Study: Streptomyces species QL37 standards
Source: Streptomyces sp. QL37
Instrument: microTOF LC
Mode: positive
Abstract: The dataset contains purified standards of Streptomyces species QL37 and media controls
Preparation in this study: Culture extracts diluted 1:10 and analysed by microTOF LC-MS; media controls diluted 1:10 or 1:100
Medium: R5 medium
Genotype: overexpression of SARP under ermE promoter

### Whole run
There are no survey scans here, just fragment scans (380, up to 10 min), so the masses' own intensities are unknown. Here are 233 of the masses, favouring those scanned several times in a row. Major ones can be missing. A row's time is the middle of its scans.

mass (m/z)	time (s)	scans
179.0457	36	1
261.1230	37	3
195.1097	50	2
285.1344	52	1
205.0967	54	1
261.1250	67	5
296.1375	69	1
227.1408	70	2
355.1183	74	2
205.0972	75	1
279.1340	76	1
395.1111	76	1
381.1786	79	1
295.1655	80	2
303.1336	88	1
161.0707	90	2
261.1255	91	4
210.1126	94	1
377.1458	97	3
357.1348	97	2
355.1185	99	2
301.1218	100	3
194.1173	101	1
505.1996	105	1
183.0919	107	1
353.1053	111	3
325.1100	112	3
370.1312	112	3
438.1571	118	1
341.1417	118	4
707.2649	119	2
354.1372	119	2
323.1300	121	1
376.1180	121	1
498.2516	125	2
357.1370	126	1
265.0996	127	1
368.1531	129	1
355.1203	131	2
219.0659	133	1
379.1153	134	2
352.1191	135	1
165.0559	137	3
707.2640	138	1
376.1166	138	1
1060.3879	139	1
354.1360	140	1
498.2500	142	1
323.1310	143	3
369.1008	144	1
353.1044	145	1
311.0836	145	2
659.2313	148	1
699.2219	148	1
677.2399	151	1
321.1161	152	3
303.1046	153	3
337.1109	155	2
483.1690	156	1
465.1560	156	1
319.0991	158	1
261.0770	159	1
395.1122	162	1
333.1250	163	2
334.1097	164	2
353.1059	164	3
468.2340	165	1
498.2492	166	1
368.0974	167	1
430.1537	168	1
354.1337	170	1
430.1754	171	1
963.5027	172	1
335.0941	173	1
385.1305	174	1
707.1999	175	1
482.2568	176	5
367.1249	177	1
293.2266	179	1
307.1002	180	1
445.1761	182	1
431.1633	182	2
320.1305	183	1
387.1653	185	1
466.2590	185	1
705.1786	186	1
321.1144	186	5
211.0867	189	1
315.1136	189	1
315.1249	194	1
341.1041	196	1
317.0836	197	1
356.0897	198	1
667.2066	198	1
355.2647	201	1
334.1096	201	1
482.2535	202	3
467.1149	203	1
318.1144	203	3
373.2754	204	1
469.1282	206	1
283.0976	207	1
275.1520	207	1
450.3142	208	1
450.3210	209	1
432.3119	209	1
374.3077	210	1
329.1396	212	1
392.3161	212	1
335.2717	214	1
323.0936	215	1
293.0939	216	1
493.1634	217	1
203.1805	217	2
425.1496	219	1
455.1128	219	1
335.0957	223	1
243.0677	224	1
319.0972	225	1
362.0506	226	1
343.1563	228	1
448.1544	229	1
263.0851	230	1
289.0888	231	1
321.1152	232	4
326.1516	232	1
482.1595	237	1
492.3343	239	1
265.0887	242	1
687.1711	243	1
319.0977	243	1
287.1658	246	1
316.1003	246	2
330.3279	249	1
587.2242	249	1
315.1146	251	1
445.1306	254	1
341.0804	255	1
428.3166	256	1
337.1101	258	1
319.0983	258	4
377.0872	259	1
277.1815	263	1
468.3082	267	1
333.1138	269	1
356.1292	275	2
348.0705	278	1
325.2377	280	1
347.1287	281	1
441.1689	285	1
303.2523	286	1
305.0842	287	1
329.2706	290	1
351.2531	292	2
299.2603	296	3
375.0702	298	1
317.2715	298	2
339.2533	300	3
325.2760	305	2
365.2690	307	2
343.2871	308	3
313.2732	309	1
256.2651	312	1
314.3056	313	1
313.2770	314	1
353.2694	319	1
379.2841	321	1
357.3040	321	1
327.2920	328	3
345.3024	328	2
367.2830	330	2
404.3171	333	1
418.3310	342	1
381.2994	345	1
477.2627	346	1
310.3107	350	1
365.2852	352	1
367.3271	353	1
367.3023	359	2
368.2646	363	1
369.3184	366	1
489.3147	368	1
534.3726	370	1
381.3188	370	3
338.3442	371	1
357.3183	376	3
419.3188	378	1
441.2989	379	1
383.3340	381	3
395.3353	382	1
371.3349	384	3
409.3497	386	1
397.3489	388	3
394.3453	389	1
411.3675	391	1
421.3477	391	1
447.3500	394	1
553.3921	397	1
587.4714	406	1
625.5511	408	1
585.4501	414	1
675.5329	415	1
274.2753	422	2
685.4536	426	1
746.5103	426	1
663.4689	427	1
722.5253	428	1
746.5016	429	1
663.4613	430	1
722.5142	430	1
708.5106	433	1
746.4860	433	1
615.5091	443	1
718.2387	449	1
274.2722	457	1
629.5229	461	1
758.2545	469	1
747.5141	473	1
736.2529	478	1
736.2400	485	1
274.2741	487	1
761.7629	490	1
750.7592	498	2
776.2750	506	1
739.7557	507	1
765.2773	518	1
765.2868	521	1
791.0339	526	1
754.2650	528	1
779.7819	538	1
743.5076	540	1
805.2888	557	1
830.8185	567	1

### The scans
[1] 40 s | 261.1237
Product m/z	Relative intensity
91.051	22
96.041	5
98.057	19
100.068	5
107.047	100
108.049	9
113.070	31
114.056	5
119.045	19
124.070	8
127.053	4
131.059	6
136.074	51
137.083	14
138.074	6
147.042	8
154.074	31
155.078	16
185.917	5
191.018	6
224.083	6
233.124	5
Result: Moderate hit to cyclo(tyrosyl-prolyl), O=C1NC(Cc2ccc(O)cc2)C(=O)N2CCCC12; C14H16N2O3 as [M+H]+. The formula is firmer than the structure. (Organic acids and derivatives / Carboxylic acids and derivatives).
Peak formulas, by exact mass:
  m/z 91.051 C2H7N2O2+
  m/z 107.047 C2H7N2O3+
  m/z 113.070 C5H9N2O+
  m/z 114.056 C5H8NO2+
  m/z 119.045 C3H7N2O3+
  m/z 136.074 C8H10NO+
  m/z 147.042 C9H7O2+

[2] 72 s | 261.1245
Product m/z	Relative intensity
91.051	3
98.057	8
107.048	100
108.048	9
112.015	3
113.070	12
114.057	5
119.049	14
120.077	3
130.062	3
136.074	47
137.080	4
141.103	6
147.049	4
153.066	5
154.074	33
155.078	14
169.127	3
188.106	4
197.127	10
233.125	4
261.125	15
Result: [M+H]+ of C14H16N2O3. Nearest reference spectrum cyclo(tyrosyl-prolyl), O=C1NC(Cc2ccc(O)cc2)C(=O)N2CCCC12; the fit is partial, so an isomer is as likely. Compound class: Organic acids and derivatives / Carboxylic acids and derivatives.
Peak formulas, by exact mass:
  m/z 91.051 C2H7N2O2+
  m/z 107.048 C7H7O+
  m/z 113.070 C5H9N2O+
  m/z 119.049 C8H7O+
  m/z 136.074 C8H10NO+
  m/z 153.066 C7H9N2O2+
  m/z 188.106 C12H14NO+ loss of C2H3NO2
  m/z 261.125 precursor

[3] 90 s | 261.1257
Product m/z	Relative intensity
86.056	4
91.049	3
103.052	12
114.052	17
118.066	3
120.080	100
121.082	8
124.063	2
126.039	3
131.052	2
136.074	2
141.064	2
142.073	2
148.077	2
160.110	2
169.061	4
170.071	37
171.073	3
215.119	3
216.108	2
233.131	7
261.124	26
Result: Tentative: cyclo(Phe-4-Hyp) (C14H16N2O3, [M+H]+), O=C1NC(Cc2ccccc2)C(=O)N2CC(O)CC12, or a close isomer. (Organic acids and derivatives / Carboxylic acids and derivatives).
Peak formulas, by exact mass:
  m/z 120.080 C8H10N+
  m/z 215.119 C13H15N2O+ loss of CH2O2
  m/z 261.124 precursor

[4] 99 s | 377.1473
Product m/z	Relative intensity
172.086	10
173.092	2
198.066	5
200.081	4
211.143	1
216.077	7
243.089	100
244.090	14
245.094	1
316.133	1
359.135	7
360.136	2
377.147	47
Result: Putatively Riboflavin (C17H20N4O6, [M+H]+): Cc1cc2nc3c(O)nc(=O)nc-3n(CC(O)C(O)C(O)CO)c2cc1C A positional isomer or stereoisomer could give the same spectrum. Belongs to Organoheterocyclic compounds / Pteridines and derivatives.
Peak formulas, by exact mass:
  m/z 172.086 C10H10N3+
  m/z 198.066 C11H8N3O+
  m/z 200.081 C11H10N3O+
  m/z 359.135 C17H19N4O5+ loss of H2O
  m/z 377.147 precursor

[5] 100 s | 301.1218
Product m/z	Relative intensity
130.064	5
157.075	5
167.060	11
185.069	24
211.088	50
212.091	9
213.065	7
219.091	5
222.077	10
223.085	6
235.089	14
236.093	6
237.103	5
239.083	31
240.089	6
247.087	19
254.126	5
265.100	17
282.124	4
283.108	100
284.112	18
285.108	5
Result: Tentatively 3,4,5-trihydroxy-1-(9H-pyrido[3,4-b]indol-1-yl)pentan-1-one, O=C(CC(O)C(O)CO)c1nccc2c1[nH]c1ccccc12 (C16H16N2O4, [M+H]+). Estimated probability 0.53.
Peak formulas, by exact mass:
  m/z 130.064 C9H8N+
  m/z 157.075 C10H9N2+
  m/z 167.060 C11H7N2+
  m/z 211.088 C13H11N2O+ loss of C3H6O3
  m/z 213.065 C12H9N2O2+ loss of C4H8O2
  m/z 219.091 C15H11N2+
  m/z 222.077 C11H12NO4+ loss of C5H5N
  m/z 223.085 C14H11N2O+ loss of C2H6O3
  m/z 235.089 C15H11N2O+
  m/z 237.103 C15H13N2O+ loss of CH2O2 + H2O
  m/z 239.083 C14H11N2O2+ loss of C2H6O2
  m/z 247.087 C16H11N2O+ loss of 3 H2O
  m/z 265.100 C16H13N2O2+ loss of 2 H2O
  m/z 283.108 C16H15N2O3+ loss of H2O
Candidates for C16H16N2O4 [M+H]+, with the chance of each:
  3,4,5-trihydroxy-1-(9H-pyrido[3,4-b]indol-1-yl)pentan-1-one, O=C(CC(O)C(O)CO)c1nccc2c1[nH]c1ccccc12 (0.53)
  3,4,5-trihydroxy-2-(9H-pyrido[3,4-b]indol-1-yl)pentanal, O=CC(c1nccc2c1[nH]c1ccccc12)C(O)C(O)CO (0.04)
  none of these (0.43)

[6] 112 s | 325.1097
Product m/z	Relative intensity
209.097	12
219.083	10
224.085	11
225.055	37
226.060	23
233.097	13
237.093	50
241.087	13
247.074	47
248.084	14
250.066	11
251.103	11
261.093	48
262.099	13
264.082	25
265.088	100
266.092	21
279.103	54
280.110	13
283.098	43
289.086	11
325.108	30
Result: Likely formula C19H16O5 ([M+H]+, ion C19H17O5+). Estimated probability 0.96.
Peak formulas, by exact mass:
  m/z 209.097 C15H13O+
  m/z 225.055 C14H9O3+
  m/z 233.097 C17H13O+ loss of C2H4O4
  m/z 237.093 C16H13O2+ loss of C3H4O3
  m/z 241.087 C15H13O3+ loss of C4H4O2
  m/z 247.074 C17H11O2+ loss of C2H6O3
  m/z 261.093 C18H13O2+ loss of CH2O2 + H2O
  m/z 265.088 C17H13O3+ loss of C2H4O2
  m/z 279.103 C18H15O3+ loss of CH2O2
  m/z 283.098 C17H15O4+ loss of C2H2O
  m/z 289.086 C19H13O3+ loss of 2 H2O
  m/z 325.108 precursor

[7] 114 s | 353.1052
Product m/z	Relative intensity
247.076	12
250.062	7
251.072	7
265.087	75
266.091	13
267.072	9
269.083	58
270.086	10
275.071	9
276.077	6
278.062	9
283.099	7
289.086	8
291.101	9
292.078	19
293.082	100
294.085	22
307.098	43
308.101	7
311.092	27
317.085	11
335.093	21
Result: [M+H]+ of C20H16O6; a weak lead is COc1cccc2c1C(=O)c1c(O)cc3c(c1C2=O)C(=O)CC(C)(O)C3 or something close to it. Estimated probability 0.56.
Peak formulas, by exact mass:
  m/z 247.076 C17H11O2+
  m/z 251.072 C16H11O3+
  m/z 265.087 C17H13O3+ loss of C3H4O3
  m/z 269.083 C16H13O4+ loss of C4H4O2
  m/z 275.071 C18H11O3+ loss of C2H6O3
  m/z 283.099 C17H15O4+ loss of C3H2O2
  m/z 289.086 C19H13O3+ loss of CH2O2 + H2O
  m/z 291.101 C19H15O3+ loss of CH2O3
  m/z 293.082 C18H13O4+ loss of C2H4O2
  m/z 307.098 C19H15O4+ loss of CH2O2
  m/z 311.092 C18H15O5+ loss of C2H2O
  m/z 335.093 C20H15O5+ loss of H2O
Candidates for C20H16O6 [M+H]+, with the chance of each:
  COc1cccc2c1C(=O)c1c(O)cc3c(c1C2=O)C(=O)CC(C)(O)C3 (0.10)
  none of these (0.90)

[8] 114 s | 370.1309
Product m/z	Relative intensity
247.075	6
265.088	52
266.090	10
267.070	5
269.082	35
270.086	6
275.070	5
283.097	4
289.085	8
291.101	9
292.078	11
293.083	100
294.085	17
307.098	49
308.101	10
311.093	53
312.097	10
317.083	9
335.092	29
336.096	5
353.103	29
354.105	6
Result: Appears at about the same time as scan 7, and the two masses fit one molecule, C20H16O6, as [M+H]+ there and [M+NH4]+ here. That would make the ion C20H20NO6+.
Peak formulas, by exact mass:
  m/z 247.075 C17H11O2+
  m/z 265.088 C17H13O3+
  m/z 269.082 C16H13O4+
  m/z 275.070 C18H11O3+
  m/z 283.097 C17H15O4+ loss of C3H5NO2
  m/z 289.085 C19H13O3+
  m/z 291.101 C19H15O3+ loss of CH5NO3
  m/z 292.078 C14H14NO6+ loss of C6H6
  m/z 293.083 C18H13O4+ loss of C2H7NO2
  m/z 307.098 C19H15O4+ loss of CH5NO2
  m/z 311.093 C18H15O5+ loss of C2H5NO
  m/z 317.083 C20H13O4+ loss of 2 H2O + NH3
  m/z 335.092 C20H15O5+ loss of H2O + NH3
  m/z 353.103 C20H17O6+ loss of NH3

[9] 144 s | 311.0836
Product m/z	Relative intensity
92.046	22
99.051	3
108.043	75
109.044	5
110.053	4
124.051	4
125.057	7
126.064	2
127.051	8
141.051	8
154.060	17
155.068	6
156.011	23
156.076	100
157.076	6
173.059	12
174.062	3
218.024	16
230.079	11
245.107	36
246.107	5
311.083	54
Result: Sulfadimethoxine, C12H14N4O4S, [M+H]+, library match (level 2). SMILES COc1cc(NS(=O)(=O)c2ccc(N)cc2)nc(OC)n1 Could also be Sulfadoxine (COc1ncnc(NS(=O)(=O)c2ccc(N)cc2)c1OC). (Benzenoids / Benzene and substituted derivatives).
Peak formulas, by exact mass:
  m/z 125.057 C2H9N2O4+
  m/z 126.064 C5H8N3O+
  m/z 127.051 C5H7N2O2+
  m/z 154.060 C6H8N3O2+
  m/z 156.011 C6H6NO2S+
  m/z 156.076 C6H10N3O2+
  m/z 218.024 C6H8N3O4S+ loss of C6H7N
  m/z 311.083 precursor

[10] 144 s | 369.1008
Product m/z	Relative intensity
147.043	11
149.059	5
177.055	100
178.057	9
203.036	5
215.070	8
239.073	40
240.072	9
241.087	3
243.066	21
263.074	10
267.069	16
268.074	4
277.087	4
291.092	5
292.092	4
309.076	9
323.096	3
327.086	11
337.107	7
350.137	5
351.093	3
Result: Tentatively Cc1cc(O)cc(O)c1C(=O)c1c(O)cccc1Cc1cc(O)cc(=O)o1 (C20H16O7, [M+H]+). Estimated probability 0.63.
Peak formulas, by exact mass:
  m/z 147.043 C9H7O2+
  m/z 149.059 C9H9O2+
  m/z 177.055 C10H9O3+
  m/z 203.036 C11H7O4+
  m/z 215.070 C13H11O3+
  m/z 239.073 C15H11O3+
  m/z 243.066 C14H11O4+
  m/z 309.076 C18H13O5+ loss of C2H4O2
  m/z 327.086 C18H15O6+ loss of C2H2O
Candidates for C20H16O7 [M+H]+, with the chance of each:
  Cc1cc(O)cc(O)c1C(=O)c1c(O)cccc1Cc1cc(O)cc(=O)o1 (0.63)
  CC(=O)c1c(O)cc(O)cc1-c1c(O)cccc1Cc1cc(O)cc(=O)o1 (0.07)
  none of these (0.30)

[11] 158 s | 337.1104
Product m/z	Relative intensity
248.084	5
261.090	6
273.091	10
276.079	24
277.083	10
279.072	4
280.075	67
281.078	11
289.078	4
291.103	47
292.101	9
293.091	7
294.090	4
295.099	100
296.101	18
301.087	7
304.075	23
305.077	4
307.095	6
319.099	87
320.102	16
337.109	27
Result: Tentative: 3-hydroxy-8-methoxy-3-methyl-2,4-dihydrobenzo[a]anthracene-1,7,12-trione (C20H16O5, [M+H]+), COc1cccc2c1C(=O)c1ccc3c(c1C2=O)C(=O)CC(C)(O)C3, or a close isomer. Belongs to Phenylpropanoids and polyketides / Angucyclines.
Peak formulas, by exact mass:
  m/z 261.090 C18H13O2+ loss of C2H4O3
  m/z 273.091 C19H13O2+ loss of CH2O2 + H2O
  m/z 291.103 C19H15O3+ loss of CH2O2
  m/z 295.099 C18H15O4+ loss of C2H2O
  m/z 301.087 C20H13O3+ loss of 2 H2O
  m/z 319.099 C20H15O4+ loss of H2O
  m/z 337.109 precursor

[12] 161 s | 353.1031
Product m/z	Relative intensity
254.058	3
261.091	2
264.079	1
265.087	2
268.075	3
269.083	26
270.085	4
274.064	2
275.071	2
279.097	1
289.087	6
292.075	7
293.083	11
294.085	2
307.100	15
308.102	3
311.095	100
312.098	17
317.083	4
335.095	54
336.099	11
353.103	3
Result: 3,6-dihydroxy-8-methoxy-3-methyl-2,4-dihydrobenzo[a]anthracene-1,7,12-trione, C20H16O6, [M+H]+, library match (level 2). SMILES OC1(C)CC(=O)c2c(cc(O)c3c2C(=O)c2cccc(OC)c2C3=O)C1. Belongs to Phenylpropanoids and polyketides > Angucyclines.
Peak formulas, by exact mass:
  m/z 261.091 C18H13O2+ loss of C2H4O4
  m/z 265.087 C17H13O3+ loss of C3H4O3
  m/z 269.083 C16H13O4+ loss of C4H4O2
  m/z 275.071 C18H11O3+ loss of C2H6O3
  m/z 289.087 C19H13O3+ loss of CH2O2 + H2O
  m/z 293.083 C18H13O4+ loss of C2H4O2
  m/z 307.100 C19H15O4+ loss of CH2O2
  m/z 311.095 C18H15O5+ loss of C2H2O
  m/z 317.083 C20H13O4+ loss of 2 H2O
  m/z 353.103 precursor

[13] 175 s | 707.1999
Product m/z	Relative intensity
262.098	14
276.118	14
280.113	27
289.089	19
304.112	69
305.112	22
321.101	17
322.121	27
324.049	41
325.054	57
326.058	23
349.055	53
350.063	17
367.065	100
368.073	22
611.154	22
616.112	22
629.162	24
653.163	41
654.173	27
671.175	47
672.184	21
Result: Tentatively Thioangucycline C, COc1cccc2c1C(=O)c1c(Sc3cc4c(c5c3C(O)c3c(OC)cccc3C5O)C(=O)CC(C)(O)C4)cc3c(c1C2=O)C(=O)CC(C)(O)C3 (C40H34O10S, [M+H]+). Estimated probability 0.56.
Peak formulas, by exact mass:
  m/z 321.101 C13H21O7S+
  m/z 611.154 C38H27O6S+
  m/z 629.162 C38H29O7S+ loss of C2H6O3
  m/z 653.163 C40H29O7S+ loss of 3 H2O
  m/z 671.175 C40H31O8S+ loss of 2 H2O
Candidates for C40H34O10S [M+H]+, with the chance of each:
  Thioangucycline C, COc1cccc2c1C(=O)c1c(Sc3cc4c(c5c3C(O)c3c(OC)cccc3C5O)C(=O)CC(C)(O)C4)cc3c(c1C2=O)C(=O)CC(C)(O)C3 (0.56)
  none of these (0.44)

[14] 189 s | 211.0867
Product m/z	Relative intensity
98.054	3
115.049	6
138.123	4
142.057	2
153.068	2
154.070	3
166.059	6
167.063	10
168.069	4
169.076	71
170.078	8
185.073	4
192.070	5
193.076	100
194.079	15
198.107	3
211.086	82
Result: Putatively 1-acetyl beta carboline (C13H10N2O, [M+H]+): CC(=O)c1nccc2c1[nH]c1ccccc12 Stereochemistry is not determined. (Harmala alkaloids).
Peak formulas, by exact mass:
  m/z 169.076 C11H9N2+ loss of C2H2O
  m/z 193.076 C13H9N2+ loss of H2O
  m/z 211.086 precursor

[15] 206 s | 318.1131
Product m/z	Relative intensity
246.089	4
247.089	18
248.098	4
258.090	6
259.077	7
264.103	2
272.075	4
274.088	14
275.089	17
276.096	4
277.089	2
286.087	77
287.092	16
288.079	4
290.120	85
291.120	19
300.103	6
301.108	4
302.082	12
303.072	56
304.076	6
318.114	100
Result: Likely formula C20H15NO3 ([M+H]+, ion C20H16NO3+). Estimated probability 0.76.
Peak formulas, by exact mass:
  m/z 246.089 C17H12NO+ loss of C3H4O2
  m/z 258.090 C18H12NO+ loss of C2H4O2
  m/z 259.077 C18H11O2+ loss of C2H5NO
  m/z 274.088 C18H12NO2+ loss of C2H4O
  m/z 286.087 C19H12NO2+ loss of CH4O
  m/z 290.120 C19H16NO2+ loss of CO
  m/z 300.103 C20H14NO2+ loss of H2O
  m/z 302.082 C19H12NO3+ loss of CH4
  m/z 318.114 precursor

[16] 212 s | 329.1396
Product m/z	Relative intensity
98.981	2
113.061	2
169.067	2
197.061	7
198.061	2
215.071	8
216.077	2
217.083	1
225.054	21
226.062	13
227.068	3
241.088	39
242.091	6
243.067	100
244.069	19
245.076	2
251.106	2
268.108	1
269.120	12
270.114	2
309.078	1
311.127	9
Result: Level 3: C19H20O5 | [M+H]+ | Metamycin A or isomer | c1(O)c2c(cc3cccc(O)c13)C(C(C)=O)C(O)(C(C)C)CC2=O. (Benzenoids / Naphthalenes).
Peak formulas, by exact mass:
  m/z 113.061 C6H9O2+
  m/z 215.071 C13H11O3+
  m/z 217.083 C13H13O3+
  m/z 225.054 C14H9O3+
  m/z 241.088 C15H13O3+ loss of C4H8O2
  m/z 243.067 C14H11O4+ loss of C5H10O
  m/z 311.127 C19H19O4+ loss of H2O

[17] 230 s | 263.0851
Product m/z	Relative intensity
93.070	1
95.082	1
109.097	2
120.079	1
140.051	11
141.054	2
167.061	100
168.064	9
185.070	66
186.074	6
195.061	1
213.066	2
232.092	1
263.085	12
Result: Tentatively furan-2-yl(9H-pyrido[3,4-b]indol-1-yl)methanone, O=C(c1ccco1)c1nccc2c1[nH]c1ccccc12 (C16H10N2O2, [M+H]+). Estimated probability 0.66.
Peak formulas, by exact mass:
  m/z 140.051 C10H6N+
  m/z 167.061 C11H7N2+ loss of C5H4O2
Candidates for C16H10N2O2 [M+H]+, with the chance of each:
  furan-2-yl(9H-pyrido[3,4-b]indol-1-yl)methanone, O=C(c1ccco1)c1nccc2c1[nH]c1ccccc12 (0.66)
  furan-2-yl(pyrrolo[1,2-a]quinoxalin-4-yl)methanone, O=C(c1ccco1)c1nc2ccccc2n2cccc12 (0.03)
  none of these (0.31)

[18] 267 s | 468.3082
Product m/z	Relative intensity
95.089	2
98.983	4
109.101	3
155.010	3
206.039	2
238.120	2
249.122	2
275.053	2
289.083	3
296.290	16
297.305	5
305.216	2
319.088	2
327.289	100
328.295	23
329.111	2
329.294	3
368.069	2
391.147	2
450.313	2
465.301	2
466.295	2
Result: Fragments are those of a lysophosphatidylethanolamine. Mass fits LPE 17:0, C22H46NO7P, as [M+H]+. Branching and the place of the chain on the backbone are not determined.
Peak formulas, by exact mass:
  m/z 327.289 C20H39O3+

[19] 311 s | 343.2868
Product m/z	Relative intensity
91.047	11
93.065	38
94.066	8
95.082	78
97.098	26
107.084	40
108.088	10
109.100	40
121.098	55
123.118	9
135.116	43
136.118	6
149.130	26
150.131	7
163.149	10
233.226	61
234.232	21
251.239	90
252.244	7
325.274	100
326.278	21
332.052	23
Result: [M+H]+ of MG 17:1, C20H38O4. Estimated probability 0.93.
Peak formulas, by exact mass:
  m/z 107.084 C8H11+
  m/z 109.100 C8H13+
  m/z 123.118 C9H15+
  m/z 135.116 C10H15+
  m/z 163.149 C12H19+
  m/z 233.226 C17H29+
  m/z 251.239 C17H31O+ loss of C3H8O3
  m/z 325.274 C20H37O3+ loss of H2O

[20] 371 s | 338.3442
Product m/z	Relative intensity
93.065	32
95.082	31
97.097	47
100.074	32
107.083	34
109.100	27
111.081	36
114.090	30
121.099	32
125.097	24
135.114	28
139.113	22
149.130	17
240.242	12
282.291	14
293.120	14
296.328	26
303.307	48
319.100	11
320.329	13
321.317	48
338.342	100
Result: Probably FA 22:1 amide, C22H43NO, as [M+H]+.

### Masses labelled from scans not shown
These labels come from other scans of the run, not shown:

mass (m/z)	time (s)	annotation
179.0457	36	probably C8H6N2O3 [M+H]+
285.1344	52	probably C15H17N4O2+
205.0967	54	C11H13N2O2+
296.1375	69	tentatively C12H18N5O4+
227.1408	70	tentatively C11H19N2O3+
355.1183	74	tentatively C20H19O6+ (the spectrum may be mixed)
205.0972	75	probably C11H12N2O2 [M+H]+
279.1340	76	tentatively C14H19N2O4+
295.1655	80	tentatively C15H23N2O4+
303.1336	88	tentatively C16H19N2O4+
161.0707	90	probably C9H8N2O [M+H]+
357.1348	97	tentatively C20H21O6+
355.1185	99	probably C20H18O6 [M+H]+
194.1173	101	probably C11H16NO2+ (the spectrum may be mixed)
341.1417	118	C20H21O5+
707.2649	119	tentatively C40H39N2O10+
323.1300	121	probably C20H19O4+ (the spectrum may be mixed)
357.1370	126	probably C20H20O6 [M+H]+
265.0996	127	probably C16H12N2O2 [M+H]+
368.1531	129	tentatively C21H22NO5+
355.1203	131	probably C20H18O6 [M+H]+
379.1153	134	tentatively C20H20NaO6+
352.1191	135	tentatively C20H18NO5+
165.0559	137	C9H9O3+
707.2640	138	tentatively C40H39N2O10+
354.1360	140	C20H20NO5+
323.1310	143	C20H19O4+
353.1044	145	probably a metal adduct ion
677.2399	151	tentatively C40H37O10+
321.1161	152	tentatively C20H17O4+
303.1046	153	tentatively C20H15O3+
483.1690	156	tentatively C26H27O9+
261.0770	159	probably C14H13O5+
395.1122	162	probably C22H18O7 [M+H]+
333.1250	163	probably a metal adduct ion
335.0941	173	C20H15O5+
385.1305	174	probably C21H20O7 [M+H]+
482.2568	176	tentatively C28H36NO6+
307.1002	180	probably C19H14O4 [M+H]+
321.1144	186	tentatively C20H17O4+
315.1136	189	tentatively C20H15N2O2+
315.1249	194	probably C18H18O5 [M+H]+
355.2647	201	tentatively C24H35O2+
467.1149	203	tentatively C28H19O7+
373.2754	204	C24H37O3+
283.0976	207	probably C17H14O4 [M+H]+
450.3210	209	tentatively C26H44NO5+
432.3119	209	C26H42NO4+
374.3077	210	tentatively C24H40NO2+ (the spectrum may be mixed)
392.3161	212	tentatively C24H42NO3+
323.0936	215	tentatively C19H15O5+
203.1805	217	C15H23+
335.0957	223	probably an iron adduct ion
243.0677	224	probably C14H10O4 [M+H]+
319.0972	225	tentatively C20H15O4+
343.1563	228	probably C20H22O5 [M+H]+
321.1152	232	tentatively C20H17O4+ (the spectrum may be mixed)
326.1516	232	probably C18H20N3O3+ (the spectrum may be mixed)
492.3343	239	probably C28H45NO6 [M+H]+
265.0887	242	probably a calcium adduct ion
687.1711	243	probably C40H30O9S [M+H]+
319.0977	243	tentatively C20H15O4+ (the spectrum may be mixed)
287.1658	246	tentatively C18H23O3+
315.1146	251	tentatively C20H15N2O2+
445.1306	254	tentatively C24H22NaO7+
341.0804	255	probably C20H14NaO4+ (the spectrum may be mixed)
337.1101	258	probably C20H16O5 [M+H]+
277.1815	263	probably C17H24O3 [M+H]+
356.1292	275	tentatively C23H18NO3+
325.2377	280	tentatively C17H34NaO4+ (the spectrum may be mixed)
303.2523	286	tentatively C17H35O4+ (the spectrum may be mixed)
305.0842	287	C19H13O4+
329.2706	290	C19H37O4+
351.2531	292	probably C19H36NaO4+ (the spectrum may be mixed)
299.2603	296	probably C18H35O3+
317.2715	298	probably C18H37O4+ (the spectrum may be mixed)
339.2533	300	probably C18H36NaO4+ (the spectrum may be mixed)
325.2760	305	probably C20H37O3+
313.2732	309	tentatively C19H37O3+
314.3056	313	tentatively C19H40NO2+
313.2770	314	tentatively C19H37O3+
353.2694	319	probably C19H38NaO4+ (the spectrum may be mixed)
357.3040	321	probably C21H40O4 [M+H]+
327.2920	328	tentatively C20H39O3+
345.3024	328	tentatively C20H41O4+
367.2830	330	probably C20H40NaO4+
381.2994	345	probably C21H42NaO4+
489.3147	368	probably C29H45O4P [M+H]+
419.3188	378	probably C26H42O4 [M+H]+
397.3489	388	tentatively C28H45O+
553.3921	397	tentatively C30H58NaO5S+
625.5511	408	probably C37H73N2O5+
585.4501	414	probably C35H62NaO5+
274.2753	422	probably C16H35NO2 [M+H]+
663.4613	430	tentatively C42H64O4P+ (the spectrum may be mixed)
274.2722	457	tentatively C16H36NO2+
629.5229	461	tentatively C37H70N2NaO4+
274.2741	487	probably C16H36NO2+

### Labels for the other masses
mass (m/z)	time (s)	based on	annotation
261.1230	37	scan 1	tentatively cyclo(tyrosyl-prolyl) or an isomer, C14H16N2O3 [M+H]+
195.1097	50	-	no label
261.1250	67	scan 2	tentatively cyclo(tyrosyl-prolyl) or an isomer, C14H16N2O3 [M+H]+
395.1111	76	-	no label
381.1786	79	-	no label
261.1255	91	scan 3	tentatively cyclo(Phe-4-Hyp) or an isomer, C14H16N2O3 [M+H]+
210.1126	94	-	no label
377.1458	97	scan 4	putatively Riboflavin, C17H20N4O6 [M+H]+
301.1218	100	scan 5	tentatively 3,4,5-trihydroxy-1-(9H-pyrido[3,4-b]indol-1-yl)pentan-1-one, C16H16N2O4 [M+H]+
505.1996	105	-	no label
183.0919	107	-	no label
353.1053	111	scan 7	tentatively COc1cccc2c1C(=O)c1c(O)cc3c(c1C2=O)C(=O)CC(C)(O)C3 or an isomer, C20H16O6 [M+H]+
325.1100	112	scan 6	probably C19H16O5 [M+H]+
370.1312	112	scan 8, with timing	probably [M+NH4]+ of the molecule that gives 353.1053 (C20H16O6)
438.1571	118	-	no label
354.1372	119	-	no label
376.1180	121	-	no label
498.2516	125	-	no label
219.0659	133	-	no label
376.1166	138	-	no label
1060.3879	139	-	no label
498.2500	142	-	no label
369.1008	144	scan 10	tentatively Cc1cc(O)cc(O)c1C(=O)c1c(O)cccc1Cc1cc(O)cc(=O)o1, C20H16O7 [M+H]+
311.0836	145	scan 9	putatively Sulfadimethoxine or an isomer, C12H14N4O4S [M+H]+, often an added standard
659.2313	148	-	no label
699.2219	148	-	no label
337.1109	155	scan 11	tentatively 3-hydroxy-8-methoxy-3-methyl-2,4-dihydrobenzo[a]anthracene-1,7,12-trione or an isomer, C20H16O5 [M+H]+
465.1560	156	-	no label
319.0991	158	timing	probably [M+H-H2O]+ of the molecule that gives 337.1109 (C20H16O5)
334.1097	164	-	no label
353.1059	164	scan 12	putatively 3,6-dihydroxy-8-methoxy-3-methyl-2,4-dihydrobenzo[a]anthracene-1,7,12-trione, C20H16O6 [M+H]+
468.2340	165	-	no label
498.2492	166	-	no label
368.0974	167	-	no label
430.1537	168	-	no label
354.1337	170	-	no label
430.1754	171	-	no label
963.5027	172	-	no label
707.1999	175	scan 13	tentatively Thioangucycline C, C40H34O10S [M+H]+
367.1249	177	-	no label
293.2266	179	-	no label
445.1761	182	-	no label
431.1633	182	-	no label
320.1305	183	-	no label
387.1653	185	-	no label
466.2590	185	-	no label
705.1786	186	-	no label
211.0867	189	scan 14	putatively 1-acetyl beta carboline, C13H10N2O [M+H]+
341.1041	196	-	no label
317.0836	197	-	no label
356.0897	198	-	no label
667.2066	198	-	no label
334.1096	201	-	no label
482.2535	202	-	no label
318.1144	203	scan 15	probably C20H15NO3 [M+H]+
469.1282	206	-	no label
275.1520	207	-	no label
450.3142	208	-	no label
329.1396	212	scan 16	tentatively Metamycin A or an isomer, C19H20O5 [M+H]+
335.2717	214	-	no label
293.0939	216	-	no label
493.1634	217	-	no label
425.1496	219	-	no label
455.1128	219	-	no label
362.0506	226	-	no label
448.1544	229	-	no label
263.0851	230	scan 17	tentatively furan-2-yl(9H-pyrido[3,4-b]indol-1-yl)methanone, C16H10N2O2 [M+H]+
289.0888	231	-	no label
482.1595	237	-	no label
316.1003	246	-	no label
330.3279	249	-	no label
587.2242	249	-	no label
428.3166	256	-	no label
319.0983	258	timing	probably [M+H-H2O]+ of the molecule that gives 337.1101 (C20H16O5)
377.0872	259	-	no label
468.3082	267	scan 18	LPE 17:0, C22H46NO7P [M+H]+
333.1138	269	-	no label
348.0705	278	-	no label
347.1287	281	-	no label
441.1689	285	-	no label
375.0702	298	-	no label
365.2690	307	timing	probably [M+Na]+ of the molecule that gives 343.2871 (MG 17:1)
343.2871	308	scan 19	MG 17:1, C20H38O4 [M+H]+
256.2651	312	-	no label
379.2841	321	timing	probably [M+Na]+ of the molecule that gives 357.3040 (C21H40O4)
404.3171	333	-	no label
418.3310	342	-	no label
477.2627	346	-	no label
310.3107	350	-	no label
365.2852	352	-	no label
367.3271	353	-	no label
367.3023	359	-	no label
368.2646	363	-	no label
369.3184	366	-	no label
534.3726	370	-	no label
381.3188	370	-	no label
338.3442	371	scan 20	likely FA 22:1 amide, C22H43NO [M+H]+, usually a lab contaminant
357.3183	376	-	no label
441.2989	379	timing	probably [M+Na]+ of the molecule that gives 419.3188 (C26H42O4)
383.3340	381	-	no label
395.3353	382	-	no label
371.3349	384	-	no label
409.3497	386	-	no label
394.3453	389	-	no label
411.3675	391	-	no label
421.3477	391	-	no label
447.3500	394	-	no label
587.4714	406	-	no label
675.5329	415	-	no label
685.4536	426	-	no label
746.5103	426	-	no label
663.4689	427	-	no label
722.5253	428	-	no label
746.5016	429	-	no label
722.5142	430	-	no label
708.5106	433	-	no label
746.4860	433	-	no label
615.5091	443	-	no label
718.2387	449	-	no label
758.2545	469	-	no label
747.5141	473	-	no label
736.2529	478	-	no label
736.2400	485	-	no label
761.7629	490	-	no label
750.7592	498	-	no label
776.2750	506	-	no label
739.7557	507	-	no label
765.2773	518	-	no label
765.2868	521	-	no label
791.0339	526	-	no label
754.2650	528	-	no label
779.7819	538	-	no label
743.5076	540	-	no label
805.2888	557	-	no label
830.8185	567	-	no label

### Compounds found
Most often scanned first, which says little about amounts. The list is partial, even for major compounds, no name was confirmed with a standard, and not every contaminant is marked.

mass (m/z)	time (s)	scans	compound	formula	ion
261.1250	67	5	tentatively cyclo(tyrosyl-prolyl) or an isomer	C14H16N2O3	[M+H]+
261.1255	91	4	tentatively cyclo(Phe-4-Hyp) or an isomer	C14H16N2O3	[M+H]+
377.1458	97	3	putatively Riboflavin	C17H20N4O6	[M+H]+
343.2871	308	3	MG 17:1	C20H38O4	[M+H]+
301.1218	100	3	tentatively 3,4,5-trihydroxy-1-(9H-pyrido[3,4-b]indol-1-yl)pentan-1-one	C16H16N2O4	[M+H]+
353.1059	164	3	putatively 3,6-dihydroxy-8-methoxy-3-methyl-2,4-dihydrobenzo[a]anthracene-1,7,12-trione	C20H16O6	[M+H]+
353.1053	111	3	tentatively COc1cccc2c1C(=O)c1c(O)cc3c(c1C2=O)C(=O)CC(C)(O)C3 or an isomer	C20H16O6	[M+H]+
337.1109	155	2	tentatively 3-hydroxy-8-methoxy-3-methyl-2,4-dihydrobenzo[a]anthracene-1,7,12-trione or an isomer	C20H16O5	[M+H]+
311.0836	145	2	putatively Sulfadimethoxine or an isomer, often an added standard	C12H14N4O4S	[M+H]+
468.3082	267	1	LPE 17:0	C22H46NO7P	[M+H]+
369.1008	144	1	tentatively Cc1cc(O)cc(O)c1C(=O)c1c(O)cccc1Cc1cc(O)cc(=O)o1	C20H16O7	[M+H]+
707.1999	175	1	tentatively Thioangucycline C	C40H34O10S	[M+H]+
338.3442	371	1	likely FA 22:1 amide, usually a lab contaminant	C22H43NO	[M+H]+
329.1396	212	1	tentatively Metamycin A or an isomer	C19H20O5	[M+H]+
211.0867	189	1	putatively 1-acetyl beta carboline	C13H10N2O	[M+H]+
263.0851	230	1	tentatively furan-2-yl(9H-pyrido[3,4-b]indol-1-yl)methanone	C16H10N2O2	[M+H]+